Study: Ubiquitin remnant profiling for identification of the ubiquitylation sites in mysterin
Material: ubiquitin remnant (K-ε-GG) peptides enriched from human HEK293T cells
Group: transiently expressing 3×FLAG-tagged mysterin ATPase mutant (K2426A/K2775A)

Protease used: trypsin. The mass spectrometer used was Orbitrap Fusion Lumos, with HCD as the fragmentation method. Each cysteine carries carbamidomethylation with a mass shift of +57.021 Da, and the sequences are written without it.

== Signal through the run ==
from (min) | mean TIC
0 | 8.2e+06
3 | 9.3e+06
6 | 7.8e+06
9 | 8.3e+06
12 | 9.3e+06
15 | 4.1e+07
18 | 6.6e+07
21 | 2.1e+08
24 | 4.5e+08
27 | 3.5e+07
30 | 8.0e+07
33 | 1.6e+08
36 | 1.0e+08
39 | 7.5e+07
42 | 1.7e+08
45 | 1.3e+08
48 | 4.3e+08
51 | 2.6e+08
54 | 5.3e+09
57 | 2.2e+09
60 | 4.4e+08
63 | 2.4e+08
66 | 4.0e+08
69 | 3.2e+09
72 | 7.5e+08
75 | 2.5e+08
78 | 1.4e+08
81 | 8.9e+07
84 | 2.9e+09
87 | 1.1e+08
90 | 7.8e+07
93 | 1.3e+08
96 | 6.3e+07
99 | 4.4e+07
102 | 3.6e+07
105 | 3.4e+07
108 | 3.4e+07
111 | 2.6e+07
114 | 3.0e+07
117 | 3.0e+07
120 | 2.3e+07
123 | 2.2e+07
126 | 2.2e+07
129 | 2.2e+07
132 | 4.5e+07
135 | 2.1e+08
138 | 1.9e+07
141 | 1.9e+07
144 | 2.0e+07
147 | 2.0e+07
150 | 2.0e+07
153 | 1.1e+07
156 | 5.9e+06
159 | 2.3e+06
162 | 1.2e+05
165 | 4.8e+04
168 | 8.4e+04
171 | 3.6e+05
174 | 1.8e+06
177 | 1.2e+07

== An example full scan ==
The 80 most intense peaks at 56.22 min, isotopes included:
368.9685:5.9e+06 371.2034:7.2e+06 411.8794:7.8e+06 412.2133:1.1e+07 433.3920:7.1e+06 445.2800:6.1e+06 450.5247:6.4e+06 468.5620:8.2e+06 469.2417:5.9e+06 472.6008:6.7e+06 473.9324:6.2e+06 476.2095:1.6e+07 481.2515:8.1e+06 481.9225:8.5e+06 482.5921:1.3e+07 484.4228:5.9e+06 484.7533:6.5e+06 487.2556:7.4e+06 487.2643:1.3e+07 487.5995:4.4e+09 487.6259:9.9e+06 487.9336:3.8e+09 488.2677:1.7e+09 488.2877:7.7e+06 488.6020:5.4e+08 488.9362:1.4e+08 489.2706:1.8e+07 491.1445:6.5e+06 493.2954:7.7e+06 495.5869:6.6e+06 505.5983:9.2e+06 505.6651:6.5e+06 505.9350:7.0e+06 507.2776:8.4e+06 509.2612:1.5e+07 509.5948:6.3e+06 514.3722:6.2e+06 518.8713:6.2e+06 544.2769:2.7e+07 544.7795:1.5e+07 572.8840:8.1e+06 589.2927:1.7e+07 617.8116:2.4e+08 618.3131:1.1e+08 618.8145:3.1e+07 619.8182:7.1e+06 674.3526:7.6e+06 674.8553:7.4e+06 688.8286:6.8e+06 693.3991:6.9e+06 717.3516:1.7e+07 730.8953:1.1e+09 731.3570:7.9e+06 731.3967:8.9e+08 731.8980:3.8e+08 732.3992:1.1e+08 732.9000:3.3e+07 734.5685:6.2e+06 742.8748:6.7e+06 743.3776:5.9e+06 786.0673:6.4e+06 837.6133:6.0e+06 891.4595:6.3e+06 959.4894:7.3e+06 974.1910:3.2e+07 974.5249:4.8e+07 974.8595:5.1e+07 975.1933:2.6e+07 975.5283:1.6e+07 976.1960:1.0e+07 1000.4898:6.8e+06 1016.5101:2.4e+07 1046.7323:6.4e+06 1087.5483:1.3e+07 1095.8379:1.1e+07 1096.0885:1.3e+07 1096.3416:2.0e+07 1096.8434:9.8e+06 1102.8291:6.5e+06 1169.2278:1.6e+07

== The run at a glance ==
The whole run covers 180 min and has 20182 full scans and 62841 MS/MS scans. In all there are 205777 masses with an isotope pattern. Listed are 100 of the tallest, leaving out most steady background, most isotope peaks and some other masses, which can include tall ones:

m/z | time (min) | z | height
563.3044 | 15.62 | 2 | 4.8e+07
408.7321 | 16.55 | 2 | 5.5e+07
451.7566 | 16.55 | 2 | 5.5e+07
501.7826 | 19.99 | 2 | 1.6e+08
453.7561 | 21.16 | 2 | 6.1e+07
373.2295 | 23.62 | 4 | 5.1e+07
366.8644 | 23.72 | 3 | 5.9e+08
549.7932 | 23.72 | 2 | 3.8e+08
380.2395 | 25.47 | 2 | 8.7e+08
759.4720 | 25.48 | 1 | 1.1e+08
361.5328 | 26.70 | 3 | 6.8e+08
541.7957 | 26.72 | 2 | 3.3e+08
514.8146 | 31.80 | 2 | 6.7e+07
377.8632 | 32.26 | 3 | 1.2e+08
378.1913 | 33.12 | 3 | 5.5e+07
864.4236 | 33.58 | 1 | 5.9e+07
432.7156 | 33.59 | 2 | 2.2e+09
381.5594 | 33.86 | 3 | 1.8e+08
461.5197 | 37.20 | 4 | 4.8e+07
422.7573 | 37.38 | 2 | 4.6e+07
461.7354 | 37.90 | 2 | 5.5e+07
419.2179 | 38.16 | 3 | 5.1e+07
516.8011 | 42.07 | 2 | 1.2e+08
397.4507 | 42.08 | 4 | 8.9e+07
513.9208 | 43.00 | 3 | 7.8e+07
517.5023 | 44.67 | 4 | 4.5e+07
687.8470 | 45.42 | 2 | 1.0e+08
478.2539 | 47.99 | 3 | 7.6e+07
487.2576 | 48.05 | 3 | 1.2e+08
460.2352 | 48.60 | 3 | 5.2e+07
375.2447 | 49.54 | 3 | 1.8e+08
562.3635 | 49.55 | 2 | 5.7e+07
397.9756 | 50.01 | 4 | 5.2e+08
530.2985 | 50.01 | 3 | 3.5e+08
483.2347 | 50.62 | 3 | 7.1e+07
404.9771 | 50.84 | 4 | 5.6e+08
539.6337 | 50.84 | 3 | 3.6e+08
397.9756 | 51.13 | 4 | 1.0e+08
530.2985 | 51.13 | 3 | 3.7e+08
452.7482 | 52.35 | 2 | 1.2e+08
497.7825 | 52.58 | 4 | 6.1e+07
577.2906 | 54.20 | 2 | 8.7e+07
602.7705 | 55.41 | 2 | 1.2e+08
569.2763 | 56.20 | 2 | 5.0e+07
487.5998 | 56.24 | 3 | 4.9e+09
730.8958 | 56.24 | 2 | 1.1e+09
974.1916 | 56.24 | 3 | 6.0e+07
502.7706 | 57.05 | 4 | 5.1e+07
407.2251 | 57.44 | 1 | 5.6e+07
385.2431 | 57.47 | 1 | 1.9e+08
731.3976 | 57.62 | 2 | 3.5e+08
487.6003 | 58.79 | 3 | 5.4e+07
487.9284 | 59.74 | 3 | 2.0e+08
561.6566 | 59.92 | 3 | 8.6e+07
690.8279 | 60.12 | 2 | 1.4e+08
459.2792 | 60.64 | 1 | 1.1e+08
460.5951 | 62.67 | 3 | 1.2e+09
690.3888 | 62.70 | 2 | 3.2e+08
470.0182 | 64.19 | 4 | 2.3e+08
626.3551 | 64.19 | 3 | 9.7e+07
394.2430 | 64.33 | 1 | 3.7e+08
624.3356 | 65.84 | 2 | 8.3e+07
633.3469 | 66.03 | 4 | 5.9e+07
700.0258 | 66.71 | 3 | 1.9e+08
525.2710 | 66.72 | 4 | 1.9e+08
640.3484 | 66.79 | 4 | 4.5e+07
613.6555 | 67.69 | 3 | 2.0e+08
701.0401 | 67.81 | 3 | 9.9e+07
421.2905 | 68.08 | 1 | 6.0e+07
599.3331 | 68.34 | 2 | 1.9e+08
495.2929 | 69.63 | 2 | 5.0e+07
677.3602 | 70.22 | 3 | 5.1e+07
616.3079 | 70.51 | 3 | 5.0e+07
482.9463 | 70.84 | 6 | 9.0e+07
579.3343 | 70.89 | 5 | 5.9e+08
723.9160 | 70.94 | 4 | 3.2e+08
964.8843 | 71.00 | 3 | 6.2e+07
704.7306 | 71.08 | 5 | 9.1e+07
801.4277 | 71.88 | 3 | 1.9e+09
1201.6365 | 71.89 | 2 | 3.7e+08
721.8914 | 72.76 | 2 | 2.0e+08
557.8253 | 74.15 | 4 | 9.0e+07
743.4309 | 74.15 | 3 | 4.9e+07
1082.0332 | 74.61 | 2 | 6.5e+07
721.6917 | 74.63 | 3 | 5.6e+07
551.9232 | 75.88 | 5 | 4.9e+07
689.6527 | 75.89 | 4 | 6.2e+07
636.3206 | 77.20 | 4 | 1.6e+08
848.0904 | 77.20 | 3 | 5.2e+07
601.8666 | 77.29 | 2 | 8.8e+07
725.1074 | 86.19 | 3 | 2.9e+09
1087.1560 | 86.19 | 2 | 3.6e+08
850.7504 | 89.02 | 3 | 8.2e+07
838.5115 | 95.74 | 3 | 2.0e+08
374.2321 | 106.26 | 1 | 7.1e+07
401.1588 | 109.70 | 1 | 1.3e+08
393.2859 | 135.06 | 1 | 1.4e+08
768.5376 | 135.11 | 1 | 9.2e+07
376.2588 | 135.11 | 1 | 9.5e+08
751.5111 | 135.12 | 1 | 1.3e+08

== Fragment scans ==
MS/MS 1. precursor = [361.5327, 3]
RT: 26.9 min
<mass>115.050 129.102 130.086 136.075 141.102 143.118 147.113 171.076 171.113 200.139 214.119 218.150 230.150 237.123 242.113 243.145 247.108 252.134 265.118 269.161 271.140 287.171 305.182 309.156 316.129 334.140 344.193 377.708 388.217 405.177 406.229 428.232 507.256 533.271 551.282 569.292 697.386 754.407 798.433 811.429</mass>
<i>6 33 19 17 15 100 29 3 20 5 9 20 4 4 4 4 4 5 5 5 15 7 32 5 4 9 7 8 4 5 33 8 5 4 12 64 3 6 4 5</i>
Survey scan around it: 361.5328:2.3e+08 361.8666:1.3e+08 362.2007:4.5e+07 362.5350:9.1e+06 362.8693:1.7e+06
Candidate: GIGTPQPDVAK
Estimated probability: 0.99
Peak annotations: 147.11 (y1+ +K); 218.15 (y2+ +A); 754.41 (y7+); 377.71 (y7++); 428.23 (y8++ +T); 171.11 (b2+ +GI); 129.10 (y1-H2O+); 130.09 (y1-NH3+); 143.12 (a2+); 200.14 (a3+)

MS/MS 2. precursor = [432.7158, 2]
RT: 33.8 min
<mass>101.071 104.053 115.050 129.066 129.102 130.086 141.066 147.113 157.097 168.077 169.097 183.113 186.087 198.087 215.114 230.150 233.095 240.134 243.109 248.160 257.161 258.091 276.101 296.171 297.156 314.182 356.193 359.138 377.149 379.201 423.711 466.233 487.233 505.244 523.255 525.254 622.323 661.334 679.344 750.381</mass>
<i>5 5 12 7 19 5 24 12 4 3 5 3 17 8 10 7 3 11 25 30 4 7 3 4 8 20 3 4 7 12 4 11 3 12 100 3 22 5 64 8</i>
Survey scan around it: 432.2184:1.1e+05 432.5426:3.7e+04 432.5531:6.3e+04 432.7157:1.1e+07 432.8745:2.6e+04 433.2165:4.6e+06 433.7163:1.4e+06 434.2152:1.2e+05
Candidate: GGAGVGSMTK
Estimated probability: 0.99
Peak annotations: 147.11 (y1+ +K); 248.16 (y2+ +T); 379.20 (y3+ +M); 466.23 (y4+ +S); 523.26 (y5+ +G); 622.32 (y6+ +V); 679.34 (y7+ +G); 750.38 (y8+ +A); 115.05 (b2+ +GG); 186.09 (b3+ +A); 243.11 (b4+ +G); 129.10 (y1-H2O+); 130.09 (y1-NH3+); 230.15 (y2-H2O+); 505.24 (y5-H2O+); 661.33 (y7-H2O+); 168.08 (b3-H2O+); 215.11 (a4+); 423.71 (precursor-H2O++); 101.07 (int(GA-CO)); 129.07 (int(GA)); 157.10 (int(GV)); 233.10 (int(MT)); 258.09 (int(GSM-H2O)); 276.10 (int(GSM)); 377.15 (int(GSMT)); 104.05 (M immonium)

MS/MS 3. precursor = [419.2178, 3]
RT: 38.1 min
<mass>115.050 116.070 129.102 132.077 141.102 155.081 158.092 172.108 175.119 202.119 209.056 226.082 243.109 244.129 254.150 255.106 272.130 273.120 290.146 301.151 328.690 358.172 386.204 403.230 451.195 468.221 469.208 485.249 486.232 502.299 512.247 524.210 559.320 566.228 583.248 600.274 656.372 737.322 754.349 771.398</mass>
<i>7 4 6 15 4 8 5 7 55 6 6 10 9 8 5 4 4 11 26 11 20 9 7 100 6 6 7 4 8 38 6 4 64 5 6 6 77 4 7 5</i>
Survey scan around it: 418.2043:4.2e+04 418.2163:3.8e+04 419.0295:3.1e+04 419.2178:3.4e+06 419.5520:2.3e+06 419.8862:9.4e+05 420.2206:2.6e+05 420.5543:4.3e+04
Candidate: NQK[+114.0429]DPGVLDR
Estimated probability: 0.99
Peak annotations: 175.12 (y1+ +R); 290.15 (y2+ +D); 403.23 (y3+ +L); 202.12 (y3++); 502.30 (y4+ +V); 559.32 (y5+ +G); 656.37 (y6+ +P); 328.69 (y6++); 771.40 (y7+ +D); 386.20 (y7++); 243.11 (b2+ +NQ); 485.25 (b3+ +K[+114.0429]); 600.27 (b4+ +D); 754.35 (b6+ +PG); 158.09 (y1-NH3+); 273.12 (y2-NH3+); 226.08 (b2-NH3+); 468.22 (b3-NH3+); 583.25 (b4-NH3+); 737.32 (b6-NH3+); 155.08 (int(PG)); 254.15 (int(PGV)); 358.17 (int(K[+114.0429]D)); 486.23 (int(QK[+114.0429]D)); 512.25 (int(K[+114.0429]DPG))

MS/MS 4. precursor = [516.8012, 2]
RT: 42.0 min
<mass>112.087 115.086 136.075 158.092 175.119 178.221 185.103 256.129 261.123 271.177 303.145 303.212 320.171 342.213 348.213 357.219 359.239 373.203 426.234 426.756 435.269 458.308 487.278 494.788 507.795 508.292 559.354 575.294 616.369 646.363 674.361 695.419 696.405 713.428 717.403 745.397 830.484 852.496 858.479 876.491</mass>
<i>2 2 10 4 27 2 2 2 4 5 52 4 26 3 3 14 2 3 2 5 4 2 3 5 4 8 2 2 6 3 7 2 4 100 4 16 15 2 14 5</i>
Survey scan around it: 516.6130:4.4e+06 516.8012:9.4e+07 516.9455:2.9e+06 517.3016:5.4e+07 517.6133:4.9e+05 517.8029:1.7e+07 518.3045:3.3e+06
Candidate: YRPGTVALR
Estimated probability: 0.99
Peak annotations: 175.12 (y1+ +R); 359.24 (y3+ +AL); 458.31 (y4+ +V); 559.35 (y5+ +T); 713.43 (y7+ +PG); 357.22 (y7++); 435.27 (y8++ +R); 320.17 (b2+ +YR); 575.29 (b5+ +PGT); 674.36 (b6+ +V); 745.40 (b7+ +A); 373.20 (b7++); 858.48 (b8+ +L); 158.09 (y1-NH3+); 271.18 (y2-NH3+); 342.21 (y3-NH3+); 695.42 (y7-H2O+); 696.41 (y7-NH3+); 348.21 (y7-H2O++); 852.50 (y8-NH3+); 426.76 (y8-NH3++); 303.15 (b2-NH3+); 646.36 (a6+); 717.40 (a7+); 830.48 (a8+); 507.80 (precursor-H2O++); 508.29 (precursor-NH3++); 256.13 (int(PGT)); 426.23 (int(PGTVA)); 112.09 (R-NH3 immonium); 136.08 (Y immonium)

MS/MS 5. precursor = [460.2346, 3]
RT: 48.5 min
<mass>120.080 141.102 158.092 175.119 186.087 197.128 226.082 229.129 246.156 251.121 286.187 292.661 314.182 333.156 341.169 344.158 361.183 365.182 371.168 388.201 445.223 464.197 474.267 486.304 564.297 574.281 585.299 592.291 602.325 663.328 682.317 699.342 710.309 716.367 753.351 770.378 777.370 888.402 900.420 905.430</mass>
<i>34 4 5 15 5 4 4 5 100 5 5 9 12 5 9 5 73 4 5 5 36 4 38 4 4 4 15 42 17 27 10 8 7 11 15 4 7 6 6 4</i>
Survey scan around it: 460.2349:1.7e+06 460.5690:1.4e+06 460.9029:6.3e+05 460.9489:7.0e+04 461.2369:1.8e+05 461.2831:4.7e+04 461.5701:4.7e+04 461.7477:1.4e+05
Candidate: K[+114.0429]AMFANQLDAR
Estimated probability: 0.99
Peak annotations: 175.12 (y1+ +R); 246.16 (y2+ +A); 361.18 (y3+ +D); 474.27 (y4+ +L); 602.33 (y5+ +Q); 716.37 (y6+ +N); 314.18 (b2+ +K[+114.0429]A); 445.22 (b3+ +M); 592.29 (b4+ +F); 663.33 (b5+ +A); 777.37 (b6+ +N); 905.43 (b7+ +Q); 158.09 (y1-NH3+); 229.13 (y2-NH3+); 344.16 (y3-NH3+); 585.30 (y5-NH3+); 292.66 (y5-H2O++); 699.34 (y6-NH3+); 770.38 (y7-NH3+); 574.28 (b4-H2O+); 888.40 (b7-NH3+); 286.19 (a2+); 564.30 (a4+); 186.09 (int(AN)); 333.16 (int(FAN)); 464.20 (int(MFAN)); 120.08 (F immonium)

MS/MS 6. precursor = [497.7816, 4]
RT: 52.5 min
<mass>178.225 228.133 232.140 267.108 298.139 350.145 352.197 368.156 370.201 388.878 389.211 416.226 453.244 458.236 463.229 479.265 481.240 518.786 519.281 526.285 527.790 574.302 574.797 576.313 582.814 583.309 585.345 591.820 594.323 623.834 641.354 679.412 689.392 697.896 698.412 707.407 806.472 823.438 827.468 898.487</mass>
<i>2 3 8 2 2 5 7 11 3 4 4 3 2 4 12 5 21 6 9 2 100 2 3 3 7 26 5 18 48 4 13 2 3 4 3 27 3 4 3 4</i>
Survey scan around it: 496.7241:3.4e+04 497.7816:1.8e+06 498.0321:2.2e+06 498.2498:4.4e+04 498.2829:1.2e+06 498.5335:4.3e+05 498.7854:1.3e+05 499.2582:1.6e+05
Candidate: [+42.0106]-SHTILLVQPTK[+114.0429]RPEGR
Estimated probability: 0.99
Peak annotations: 232.14 (y2+ +GR); 458.24 (y4+ +PE); 479.27 (y7++ +TK[+114.0429]R); 527.79 (y8++ +P); 352.20 (y8+++); 591.82 (y9++ +Q); 641.35 (y10++ +V); 697.90 (y11++ +L); 267.11 (b2+ +[+42.0106]-SH); 368.16 (b3+ +T); 481.24 (b4+ +I); 594.32 (b5+ +L); 707.41 (b6+ +L); 806.47 (b7+ +V); 518.79 (y8-H2O++); 519.28 (y8-NH3++); 582.81 (y9-H2O++); 583.31 (y9-NH3++); 350.15 (b3-H2O+); 463.23 (b4-H2O+); 576.31 (b5-H2O+); 689.39 (b6-H2O+); 898.49 (b15-H2O++); 453.24 (a4+); 679.41 (a6+); 228.13 (int(VQ)); 823.44 (int(PTK[+114.0429]RPE))

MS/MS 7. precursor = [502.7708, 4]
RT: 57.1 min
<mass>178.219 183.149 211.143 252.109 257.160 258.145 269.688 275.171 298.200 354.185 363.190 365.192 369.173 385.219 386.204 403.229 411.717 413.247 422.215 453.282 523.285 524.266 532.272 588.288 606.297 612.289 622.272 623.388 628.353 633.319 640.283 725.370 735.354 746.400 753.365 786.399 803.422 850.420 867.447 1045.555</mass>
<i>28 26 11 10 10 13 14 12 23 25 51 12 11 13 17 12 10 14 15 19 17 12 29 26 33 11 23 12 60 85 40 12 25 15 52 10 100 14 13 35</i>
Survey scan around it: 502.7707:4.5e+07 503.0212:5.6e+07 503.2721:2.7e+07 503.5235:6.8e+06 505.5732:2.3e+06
Candidate: LGGHGPSFPLK[+114.0429]GITEQQK
Estimated probability: 0.99
Peak annotations: 275.17 (y2+ +QK); 403.23 (y3+ +Q); 532.27 (y4+ +E); 633.32 (y5+ +T); 746.40 (y6+ +I); 803.42 (y7+ +G); 1045.56 (y8+ +K[+114.0429]); 523.29 (y8++); 628.35 (y10++ +PL); 365.19 (b4+); 422.22 (b5+ +G); 606.30 (b7+ +PS); 753.37 (b8+ +F); 850.42 (b9+ +P); 867.45 (b16++); 257.16 (y2-H2O+); 258.15 (y2-NH3+); 385.22 (y3-H2O+); 386.20 (y3-NH3+); 786.40 (y7-NH3+); 588.29 (b7-H2O+); 735.35 (b8-H2O+); 725.37 (a8+); 183.15 (int(PL-CO)); 211.14 (int(PL)); 252.11 (int(GGH)); 413.25 (int(LK[+114.0429]G)); 453.28 (int(PLK[+114.0429])); 623.39 (int(PLK[+114.0429]GI))

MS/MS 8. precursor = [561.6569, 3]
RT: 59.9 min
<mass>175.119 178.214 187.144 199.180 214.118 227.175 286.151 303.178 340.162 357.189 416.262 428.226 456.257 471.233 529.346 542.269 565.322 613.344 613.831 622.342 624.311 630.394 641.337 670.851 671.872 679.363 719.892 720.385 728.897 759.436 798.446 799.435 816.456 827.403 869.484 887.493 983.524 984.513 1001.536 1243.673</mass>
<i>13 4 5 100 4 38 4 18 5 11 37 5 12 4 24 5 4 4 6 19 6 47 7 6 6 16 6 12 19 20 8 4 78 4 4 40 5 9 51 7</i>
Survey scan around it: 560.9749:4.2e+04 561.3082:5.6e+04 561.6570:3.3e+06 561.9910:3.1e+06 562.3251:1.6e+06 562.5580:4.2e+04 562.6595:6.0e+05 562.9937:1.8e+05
Candidate: LIVNK[+114.0429]NAGETLLQR
Estimated probability: 0.99
Peak annotations: 175.12 (y1+ +R); 303.18 (y2+ +Q); 416.26 (y3+ +L); 529.35 (y4+ +L); 630.39 (y5+ +T); 759.44 (y6+ +E); 816.46 (y7+ +G); 887.49 (y8+ +A); 1001.54 (y9+ +N); 1243.67 (y10+ +K[+114.0429]); 622.34 (y10++); 679.36 (y11++ +N); 728.90 (y12++ +V); 227.18 (b2+ +LI); 286.15 (y2-NH3+); 798.45 (y7-H2O+); 799.44 (y7-NH3+); 869.48 (y8-H2O+); 983.52 (y9-H2O+); 984.51 (y9-NH3+); 613.83 (y10-NH3++); 670.85 (y11-NH3++); 719.89 (y12-H2O++); 720.39 (y12-NH3++); 199.18 (a2+); 214.12 (int(VN)); 357.19 (int(NK[+114.0429])); 428.23 (int(K[+114.0429]NA)); 456.26 (int(VNK[+114.0429])); 471.23 (int(NK[+114.0429]N)); 542.27 (int(NK[+114.0429]NA))

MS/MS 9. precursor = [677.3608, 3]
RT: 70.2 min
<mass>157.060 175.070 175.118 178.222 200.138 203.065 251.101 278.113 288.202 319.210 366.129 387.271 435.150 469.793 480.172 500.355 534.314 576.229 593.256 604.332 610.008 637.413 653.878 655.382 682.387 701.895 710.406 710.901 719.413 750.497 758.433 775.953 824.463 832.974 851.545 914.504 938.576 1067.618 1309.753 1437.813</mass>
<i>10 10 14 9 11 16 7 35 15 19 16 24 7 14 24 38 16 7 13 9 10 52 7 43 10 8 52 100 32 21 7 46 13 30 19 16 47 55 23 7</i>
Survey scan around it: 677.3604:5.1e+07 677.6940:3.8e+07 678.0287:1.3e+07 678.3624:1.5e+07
Candidate: SDYNIQK[+114.0429]ESTLHLVLR
Estimated probability: 0.99
Peak annotations: 175.12 (y1+ +R); 288.20 (y2+ +L); 387.27 (y3+ +V); 500.36 (y4+ +L); 637.41 (y5+ +H); 319.21 (y5++); 750.50 (y6+ +L); 851.55 (y7+ +T); 938.58 (y8+ +S); 469.79 (y8++); 1067.62 (y9+ +E); 534.31 (y9++); 1309.75 (y10+ +K[+114.0429]); 655.38 (y10++); 1437.81 (y11+ +Q); 719.41 (y11++); 775.95 (y12++ +I); 832.97 (y13++ +N); 914.50 (y14++ +Y); 610.01 (y14+++); 203.07 (b2+ +SD); 366.13 (b3+ +Y); 480.17 (b4+ +N); 593.26 (b5+ +I); 710.41 (y11-H2O++); 710.90 (y11-NH3++); 824.46 (y13-NH3++); 576.23 (b5-NH3+); 175.07 (a2+); 278.11 (int(YN))

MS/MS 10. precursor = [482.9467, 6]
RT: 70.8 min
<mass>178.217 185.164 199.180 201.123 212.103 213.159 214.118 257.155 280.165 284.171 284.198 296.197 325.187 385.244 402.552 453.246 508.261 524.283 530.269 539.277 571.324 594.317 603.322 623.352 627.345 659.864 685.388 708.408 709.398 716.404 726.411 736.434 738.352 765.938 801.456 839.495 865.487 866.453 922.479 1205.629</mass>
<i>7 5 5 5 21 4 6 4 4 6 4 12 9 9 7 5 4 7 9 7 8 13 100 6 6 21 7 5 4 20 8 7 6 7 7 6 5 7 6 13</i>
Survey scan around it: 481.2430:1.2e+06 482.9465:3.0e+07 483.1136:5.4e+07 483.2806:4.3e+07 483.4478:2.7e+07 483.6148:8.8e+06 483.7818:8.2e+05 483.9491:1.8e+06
Candidate: VTIAQGGVLPNIQAVLLPK[+114.0429]KTESHHK
Estimated probability: 0.90
Also possible: VTIAQGGVLPNIQAVLLPKK[+114.0429]TESHHK 0.10
The doubt is over which residue is modified.
Peak annotations under the best match: 284.17 (y2+ +HK); 508.26 (y4+ +SH); 738.35 (y6+ +TE); 866.45 (y7+ +K); 1205.63 (y9+ +PK[+114.0429]); 603.32 (y9++); 402.55 (y9+++); 659.86 (y10++ +L); 716.40 (y11++ +L); 765.94 (y12++ +V); 801.46 (y13++ +A); 865.49 (y14++ +Q); 685.39 (y17+++ +PNI); 201.12 (b2+ +VT); 385.24 (b4+ +IA); 627.35 (b7+ +QGG); 726.41 (b8+ +V); 839.50 (b9+ +L); 594.32 (y9-H2O++); 296.20 (b3-H2O+); 708.41 (b8-H2O+); 185.16 (int(VL-CO)); 212.10 (int(PN)); 213.16 (int(VL)); 214.12 (int(GGV)); 284.20 (int(AVL)); 325.19 (int(LPN)); 453.25 (int(PNIQ)); 524.28 (int(PNIQA)); 623.35 (int(PNIQAV))

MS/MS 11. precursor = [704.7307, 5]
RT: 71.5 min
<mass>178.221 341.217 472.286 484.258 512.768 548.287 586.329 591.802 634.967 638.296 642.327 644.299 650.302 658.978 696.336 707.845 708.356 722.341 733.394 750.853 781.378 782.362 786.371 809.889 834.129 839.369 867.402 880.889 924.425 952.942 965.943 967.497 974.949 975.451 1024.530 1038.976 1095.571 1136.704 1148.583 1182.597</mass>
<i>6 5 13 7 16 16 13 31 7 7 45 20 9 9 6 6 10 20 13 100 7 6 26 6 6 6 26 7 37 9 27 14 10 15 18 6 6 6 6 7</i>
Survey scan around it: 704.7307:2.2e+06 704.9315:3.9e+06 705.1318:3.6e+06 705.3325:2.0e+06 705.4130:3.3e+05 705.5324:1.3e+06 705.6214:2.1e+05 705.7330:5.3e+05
Candidate: GLTEGLHGFHVHEFGDNTAGCTSAGPHFNPLSR
Estimated probability: 0.99
Peak annotations: 472.29 (y4+); 586.33 (y5+ +N); 733.39 (y6+ +F); 484.26 (y8++ +PH); 1024.53 (y9+ +G); 512.77 (y9++); 1095.57 (y10+ +A); 548.29 (y10++); 1182.60 (y11+ +S); 591.80 (y11++); 642.33 (y12++ +T); 722.34 (y13++ +C); 750.85 (y14++ +G); 786.37 (y15++ +A); 1148.58 (b11+); 707.85 (b13++ +HE); 781.38 (b14++ +F); 809.89 (b15++ +G); 867.40 (b16++ +D); 924.43 (b17++ +N); 974.95 (b18++ +T); 650.30 (b18+++); 1038.98 (b20++ +AG); 965.94 (b18-H2O++); 975.45 (b18++ isotope)

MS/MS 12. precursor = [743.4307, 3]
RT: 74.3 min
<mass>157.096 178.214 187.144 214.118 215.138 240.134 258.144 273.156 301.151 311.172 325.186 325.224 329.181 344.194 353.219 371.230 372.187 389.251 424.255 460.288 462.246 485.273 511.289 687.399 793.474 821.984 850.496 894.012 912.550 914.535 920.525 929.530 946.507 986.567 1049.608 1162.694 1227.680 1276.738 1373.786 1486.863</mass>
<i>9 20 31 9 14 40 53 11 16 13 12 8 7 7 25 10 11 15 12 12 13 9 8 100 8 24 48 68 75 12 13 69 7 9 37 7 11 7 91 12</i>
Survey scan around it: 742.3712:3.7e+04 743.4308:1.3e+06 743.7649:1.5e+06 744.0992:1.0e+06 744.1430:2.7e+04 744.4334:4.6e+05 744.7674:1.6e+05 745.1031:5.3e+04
Candidate: GVTIASGGVLPNIHPELLAK[+114.0429]K
Estimated probability: 0.99
Peak annotations: 389.25 (y2+ +K[+114.0429]K); 460.29 (y3+ +A); 912.55 (y7+); 1049.61 (y8+ +H); 1162.69 (y9+ +I); 1276.74 (y10+ +N); 1373.79 (y11+ +P); 687.40 (y11++); 1486.86 (y12+ +L); 793.47 (y13++ +V); 821.98 (y14++ +G); 850.50 (y15++ +G); 894.01 (y16++ +S); 929.53 (y17++ +A); 157.10 (b2+ +GV); 258.14 (b3+ +T); 371.23 (b4+ +I); 920.53 (b19++); 240.13 (b3-H2O+); 353.22 (b4-H2O+); 424.26 (b5-H2O+); 511.29 (b6-H2O+); 187.14 (int(TI-CO)); 214.12 (int(GGV)); 215.14 (int(TI)); 301.15 (int(SGGV)); 325.19 (int(LPN)); 329.18 (int(IASG)); 462.25 (int(PNIH))

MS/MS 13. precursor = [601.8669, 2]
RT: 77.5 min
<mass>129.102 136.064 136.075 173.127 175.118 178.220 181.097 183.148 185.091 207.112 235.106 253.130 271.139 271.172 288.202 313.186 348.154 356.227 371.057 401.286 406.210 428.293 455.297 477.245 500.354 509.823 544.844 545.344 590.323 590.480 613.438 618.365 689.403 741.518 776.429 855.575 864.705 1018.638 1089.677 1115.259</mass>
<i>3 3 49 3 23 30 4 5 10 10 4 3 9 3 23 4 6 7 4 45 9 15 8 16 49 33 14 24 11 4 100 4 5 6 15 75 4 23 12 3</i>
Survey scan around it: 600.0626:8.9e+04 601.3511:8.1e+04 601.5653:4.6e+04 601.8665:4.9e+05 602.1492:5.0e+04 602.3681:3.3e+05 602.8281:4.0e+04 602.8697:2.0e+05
Candidate: [+42.0106]-AAYK[+114.0429]LVLIR
Estimated probability: 0.99
Peak annotations: 175.12 (y1+ +R); 288.20 (y2+ +I); 401.29 (y3+ +L); 500.35 (y4+ +V); 613.44 (y5+ +L); 855.58 (y6+ +K[+114.0429]); 428.29 (y6++); 1018.64 (y7+ +Y); 509.82 (y7++); 1089.68 (y8+ +A); 545.34 (y8++); 185.09 (b2+ +[+42.0106]-AA); 348.15 (b3+ +Y); 207.11 (int(AY-CO)); 235.11 (int(AY)); 356.23 (int(K[+114.0429]L)); 406.21 (int(YK[+114.0429])); 455.30 (int(K[+114.0429]LV)); 477.25 (int(AYK[+114.0429])); 136.08 (Y immonium)

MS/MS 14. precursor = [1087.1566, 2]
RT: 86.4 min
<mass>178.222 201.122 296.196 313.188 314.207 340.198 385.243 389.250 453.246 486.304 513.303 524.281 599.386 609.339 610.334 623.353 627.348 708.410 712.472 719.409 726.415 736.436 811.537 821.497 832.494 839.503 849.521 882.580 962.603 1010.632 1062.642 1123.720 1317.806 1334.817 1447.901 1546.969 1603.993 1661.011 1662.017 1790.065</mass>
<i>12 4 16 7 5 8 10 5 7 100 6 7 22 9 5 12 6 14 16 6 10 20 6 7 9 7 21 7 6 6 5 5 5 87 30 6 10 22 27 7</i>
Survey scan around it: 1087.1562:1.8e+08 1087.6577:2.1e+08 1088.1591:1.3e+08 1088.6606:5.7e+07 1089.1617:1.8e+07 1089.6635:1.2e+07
Against scan 10, this peptide measures about 719.34 Da lighter. Recurring here: scan 10's b2+, b4+, b7+, b8+ and b9+. Shifted by that mass: scan 10's y9+ to 486.30 (y3+ here).
Candidate: VTIAQGGVLPNIQAVLLPK[+114.0429]K
Estimated probability: 0.99
Peak annotations: 389.25 (y2+ +K[+114.0429]K); 486.30 (y3+ +P); 599.39 (y4+ +L); 712.47 (y5+ +L); 811.54 (y6+ +V); 882.58 (y7+ +A); 1010.63 (y8+ +Q); 1123.72 (y9+ +I); 1334.82 (y11+ +PN); 1447.90 (y12+ +L); 1546.97 (y13+ +V); 1603.99 (y14+ +G); 1661.01 (y15+ +G); 201.12 (b2+ +VT); 314.21 (b3+ +I); 385.24 (b4+ +A); 513.30 (b5+ +Q); 627.35 (b7+ +GG); 726.42 (b8+ +V); 839.50 (b9+ +L); 296.20 (b3-H2O+); 609.34 (b7-H2O+); 708.41 (b8-H2O+); 821.50 (b9-H2O+); 313.19 (int(IAQ)); 340.20 (int(PK[+114.0429])); 453.25 (int(PNIQ)); 524.28 (int(PNIQA)); 623.35 (int(PNIQAV)); 1662.02 (y15+ isotope)

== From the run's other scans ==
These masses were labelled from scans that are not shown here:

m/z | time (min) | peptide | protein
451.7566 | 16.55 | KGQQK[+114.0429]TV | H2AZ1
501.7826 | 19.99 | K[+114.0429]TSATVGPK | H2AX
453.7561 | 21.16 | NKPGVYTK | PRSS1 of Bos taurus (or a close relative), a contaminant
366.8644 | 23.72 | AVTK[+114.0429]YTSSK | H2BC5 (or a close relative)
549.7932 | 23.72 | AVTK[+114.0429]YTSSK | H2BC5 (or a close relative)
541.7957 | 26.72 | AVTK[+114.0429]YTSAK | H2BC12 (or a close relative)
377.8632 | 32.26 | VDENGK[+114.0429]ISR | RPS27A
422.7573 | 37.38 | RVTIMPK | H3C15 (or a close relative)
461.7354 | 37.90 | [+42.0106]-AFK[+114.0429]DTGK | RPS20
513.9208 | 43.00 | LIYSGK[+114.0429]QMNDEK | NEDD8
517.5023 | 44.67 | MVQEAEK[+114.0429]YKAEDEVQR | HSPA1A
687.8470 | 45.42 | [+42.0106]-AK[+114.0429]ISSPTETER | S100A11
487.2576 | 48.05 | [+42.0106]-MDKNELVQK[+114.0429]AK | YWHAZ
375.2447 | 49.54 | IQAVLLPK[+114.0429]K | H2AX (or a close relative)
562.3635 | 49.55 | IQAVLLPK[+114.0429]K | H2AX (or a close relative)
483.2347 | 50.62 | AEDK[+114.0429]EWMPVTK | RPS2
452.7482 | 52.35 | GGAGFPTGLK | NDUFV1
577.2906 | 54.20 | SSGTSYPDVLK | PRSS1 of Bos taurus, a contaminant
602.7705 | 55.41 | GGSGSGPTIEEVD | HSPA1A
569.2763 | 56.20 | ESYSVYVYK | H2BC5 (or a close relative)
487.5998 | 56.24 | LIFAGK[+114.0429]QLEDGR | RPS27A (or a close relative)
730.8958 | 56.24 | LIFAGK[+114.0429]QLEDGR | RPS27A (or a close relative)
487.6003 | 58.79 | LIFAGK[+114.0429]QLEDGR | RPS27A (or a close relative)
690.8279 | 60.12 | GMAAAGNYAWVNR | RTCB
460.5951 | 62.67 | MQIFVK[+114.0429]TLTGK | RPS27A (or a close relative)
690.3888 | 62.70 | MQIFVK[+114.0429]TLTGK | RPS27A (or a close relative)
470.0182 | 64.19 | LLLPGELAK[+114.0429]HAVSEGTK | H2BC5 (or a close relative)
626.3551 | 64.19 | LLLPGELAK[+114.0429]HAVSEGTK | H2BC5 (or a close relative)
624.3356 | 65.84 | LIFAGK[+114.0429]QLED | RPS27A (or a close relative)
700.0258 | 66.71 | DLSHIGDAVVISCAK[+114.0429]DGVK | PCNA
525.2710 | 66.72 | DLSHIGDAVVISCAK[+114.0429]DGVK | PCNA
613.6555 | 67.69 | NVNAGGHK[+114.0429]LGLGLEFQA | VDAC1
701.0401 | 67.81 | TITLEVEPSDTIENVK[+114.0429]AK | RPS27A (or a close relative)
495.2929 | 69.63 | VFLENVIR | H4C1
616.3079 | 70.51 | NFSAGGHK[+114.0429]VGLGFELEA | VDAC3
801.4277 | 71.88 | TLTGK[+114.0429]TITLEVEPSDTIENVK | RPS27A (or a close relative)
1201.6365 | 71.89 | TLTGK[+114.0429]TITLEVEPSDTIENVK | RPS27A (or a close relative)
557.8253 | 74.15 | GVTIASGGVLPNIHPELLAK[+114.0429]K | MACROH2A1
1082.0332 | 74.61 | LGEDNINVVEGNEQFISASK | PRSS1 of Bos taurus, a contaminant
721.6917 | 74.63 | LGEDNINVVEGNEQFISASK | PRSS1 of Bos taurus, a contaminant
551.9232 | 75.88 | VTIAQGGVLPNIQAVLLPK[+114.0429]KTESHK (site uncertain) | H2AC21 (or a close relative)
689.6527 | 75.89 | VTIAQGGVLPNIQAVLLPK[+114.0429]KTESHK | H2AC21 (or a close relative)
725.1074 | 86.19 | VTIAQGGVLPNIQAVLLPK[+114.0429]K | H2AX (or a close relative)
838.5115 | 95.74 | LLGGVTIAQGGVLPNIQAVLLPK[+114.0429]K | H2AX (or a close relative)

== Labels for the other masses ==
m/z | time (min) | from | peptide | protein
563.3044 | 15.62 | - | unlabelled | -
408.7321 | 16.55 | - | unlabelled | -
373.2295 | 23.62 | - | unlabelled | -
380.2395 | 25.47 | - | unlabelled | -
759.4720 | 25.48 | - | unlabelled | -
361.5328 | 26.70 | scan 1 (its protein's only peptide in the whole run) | GIGTPQPDVAK | ZHX2 (rests on one peptide)
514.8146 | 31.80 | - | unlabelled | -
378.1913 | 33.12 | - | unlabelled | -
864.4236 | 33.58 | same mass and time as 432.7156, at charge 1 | GGAGVGSMTK | RPS19
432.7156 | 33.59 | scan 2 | GGAGVGSMTK | RPS19
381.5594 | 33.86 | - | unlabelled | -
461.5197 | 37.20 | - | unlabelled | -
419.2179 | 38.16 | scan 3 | NQK[+114.0429]DPGVLDR | S100A11
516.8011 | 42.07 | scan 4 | YRPGTVALR | H3C15 (or a close relative)
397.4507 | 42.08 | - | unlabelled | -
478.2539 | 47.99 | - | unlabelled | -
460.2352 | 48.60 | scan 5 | K[+114.0429]AMFANQLDAR | FANCI
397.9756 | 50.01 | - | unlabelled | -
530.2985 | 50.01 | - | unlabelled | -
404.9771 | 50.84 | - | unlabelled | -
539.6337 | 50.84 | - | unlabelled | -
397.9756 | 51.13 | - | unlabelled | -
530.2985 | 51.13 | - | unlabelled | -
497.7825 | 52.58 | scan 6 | [+42.0106]-SHTILLVQPTK[+114.0429]RPEGR | ERH
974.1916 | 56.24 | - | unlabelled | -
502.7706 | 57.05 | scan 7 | LGGHGPSFPLK[+114.0429]GITEQQK | XRCC5
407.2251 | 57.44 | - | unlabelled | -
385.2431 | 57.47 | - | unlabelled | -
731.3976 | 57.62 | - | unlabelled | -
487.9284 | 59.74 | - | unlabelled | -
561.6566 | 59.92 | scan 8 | LIVNK[+114.0429]NAGETLLQR | BCORL1 (or a close relative)
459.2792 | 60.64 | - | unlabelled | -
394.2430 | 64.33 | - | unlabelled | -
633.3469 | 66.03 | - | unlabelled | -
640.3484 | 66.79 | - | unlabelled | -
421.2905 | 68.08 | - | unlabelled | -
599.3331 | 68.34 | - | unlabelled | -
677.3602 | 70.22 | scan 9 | SDYNIQK[+114.0429]ESTLHLVLR | RPS27A (or a close relative)
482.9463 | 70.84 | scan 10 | VTIAQGGVLPNIQAVLLPK[+114.0429]KTESHHK (site uncertain) | H2AC7 (or a close relative)
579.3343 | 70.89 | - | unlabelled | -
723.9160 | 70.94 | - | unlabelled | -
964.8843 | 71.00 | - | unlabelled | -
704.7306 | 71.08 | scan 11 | GLTEGLHGFHVHEFGDNTAGCTSAGPHFNPLSR | SOD1
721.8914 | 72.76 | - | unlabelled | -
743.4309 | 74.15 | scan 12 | GVTIASGGVLPNIHPELLAK[+114.0429]K | MACROH2A1
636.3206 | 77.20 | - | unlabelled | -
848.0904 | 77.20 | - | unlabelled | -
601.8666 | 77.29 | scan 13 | [+42.0106]-AAYK[+114.0429]LVLIR | PGAM1 (or a close relative)
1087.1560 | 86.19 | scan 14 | VTIAQGGVLPNIQAVLLPK[+114.0429]K | H2AX (or a close relative)
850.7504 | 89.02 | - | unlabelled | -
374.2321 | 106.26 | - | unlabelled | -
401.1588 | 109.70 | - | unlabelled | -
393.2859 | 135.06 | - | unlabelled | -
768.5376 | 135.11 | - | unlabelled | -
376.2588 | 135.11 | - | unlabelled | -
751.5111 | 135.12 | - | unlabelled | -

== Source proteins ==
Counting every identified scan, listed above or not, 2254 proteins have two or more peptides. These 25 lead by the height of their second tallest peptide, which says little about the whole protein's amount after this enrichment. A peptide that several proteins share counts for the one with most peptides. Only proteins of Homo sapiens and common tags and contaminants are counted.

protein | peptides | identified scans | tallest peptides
Ubiquitin-ribosomal protein eS31 fusion protein (RPS27A, P62979) | 56 | 577 | 4.9e+09 1.9e+09 1.8e+09
Histone H2B type 1-D (H2BC5, P58876) | 23 | 102 | 5.9e+08 2.3e+08 5.0e+07
Histone H2AX (H2AX, P16104) | 30 | 175 | 2.9e+09 2.0e+08 1.6e+08
Heat shock 70 kDa protein 1A (HSPA1A, P0DMV8) | 59 | 135 | 1.2e+08 8.8e+07 4.5e+07
Serine protease 1 (PRSS1, P00760, Bos taurus), a common contaminant | 15 | 54 | 8.7e+07 6.9e+07 6.5e+07
Protein S100-A11 (S100A11, P31949) | 8 | 15 | 1.0e+08 5.1e+07 1.5e+07
Histone H4 (H4C1, P62805) | 23 | 71 | 9.8e+07 5.0e+07 2.1e+07
Histone H3.2 (H3C15, Q71DI3) | 20 | 38 | 1.2e+08 4.6e+07 3.4e+07
Small ribosomal subunit protein uS10 (RPS20, P60866) | 8 | 18 | 5.5e+07 3.6e+07 3.0e+07
Tubulin alpha-1A chain (TUBA1A, Q71U36) (or a close relative) | 42 | 143 | 4.4e+07 3.1e+07 2.3e+07
Ubiquitin-like protein NEDD8 (NEDD8, Q15843) | 12 | 41 | 7.8e+07 2.9e+07 8.3e+06
Actin, cytoplasmic 2 (ACTG1, P63261) | 35 | 123 | 3.2e+07 2.8e+07 1.7e+07
SERPINE1 mRNA-binding protein 1 (SERBP1, Q8NC51) | 24 | 48 | 4.1e+07 2.8e+07 1.9e+06
Transitional endoplasmic reticulum ATPase (VCP, P55072) | 50 | 86 | 2.3e+07 2.1e+07 1.6e+07
Core histone macro-H2A.1 (MACROH2A1, O75367) | 21 | 65 | 9.0e+07 2.1e+07 1.9e+07
Histone H1.4 (H1-4, P10412) | 35 | 71 | 7.4e+07 2.0e+07 2.0e+07
Large ribosomal subunit protein eL30 (RPL30, P62888) | 18 | 43 | 2.5e+07 1.9e+07 8.6e+06
Small ubiquitin-related modifier 2 (SUMO2, P61956) | 12 | 28 | 1.9e+07 1.9e+07 1.7e+07
Small ribosomal subunit protein eS10 (RPS10, P46783) | 13 | 45 | 4.5e+07 1.6e+07 8.0e+06
14-3-3 protein epsilon (YWHAE, P62258) | 31 | 57 | 2.1e+07 1.5e+07 4.5e+06
E3 ubiquitin-protein ligase RNF213 (RNF213, Q63HN8) | 243 | 534 | 1.4e+07 1.4e+07 1.3e+07
Cysteine-rich hydrophobic domain-containing protein 2 (CHIC2, Q9UKJ5) | 2 | 4 | 2.6e+07 1.4e+07
Tubulin beta chain (TUBB, P07437) | 38 | 126 | 2.8e+07 1.3e+07 1.3e+07
L-lactate dehydrogenase B chain (LDHB, P07195) | 22 | 32 | 2.6e+07 1.3e+07 6.0e+06
Heterogeneous nuclear ribonucleoprotein D0 (HNRNPD, Q14103) | 18 | 28 | 1.4e+07 1.3e+07 5.4e+06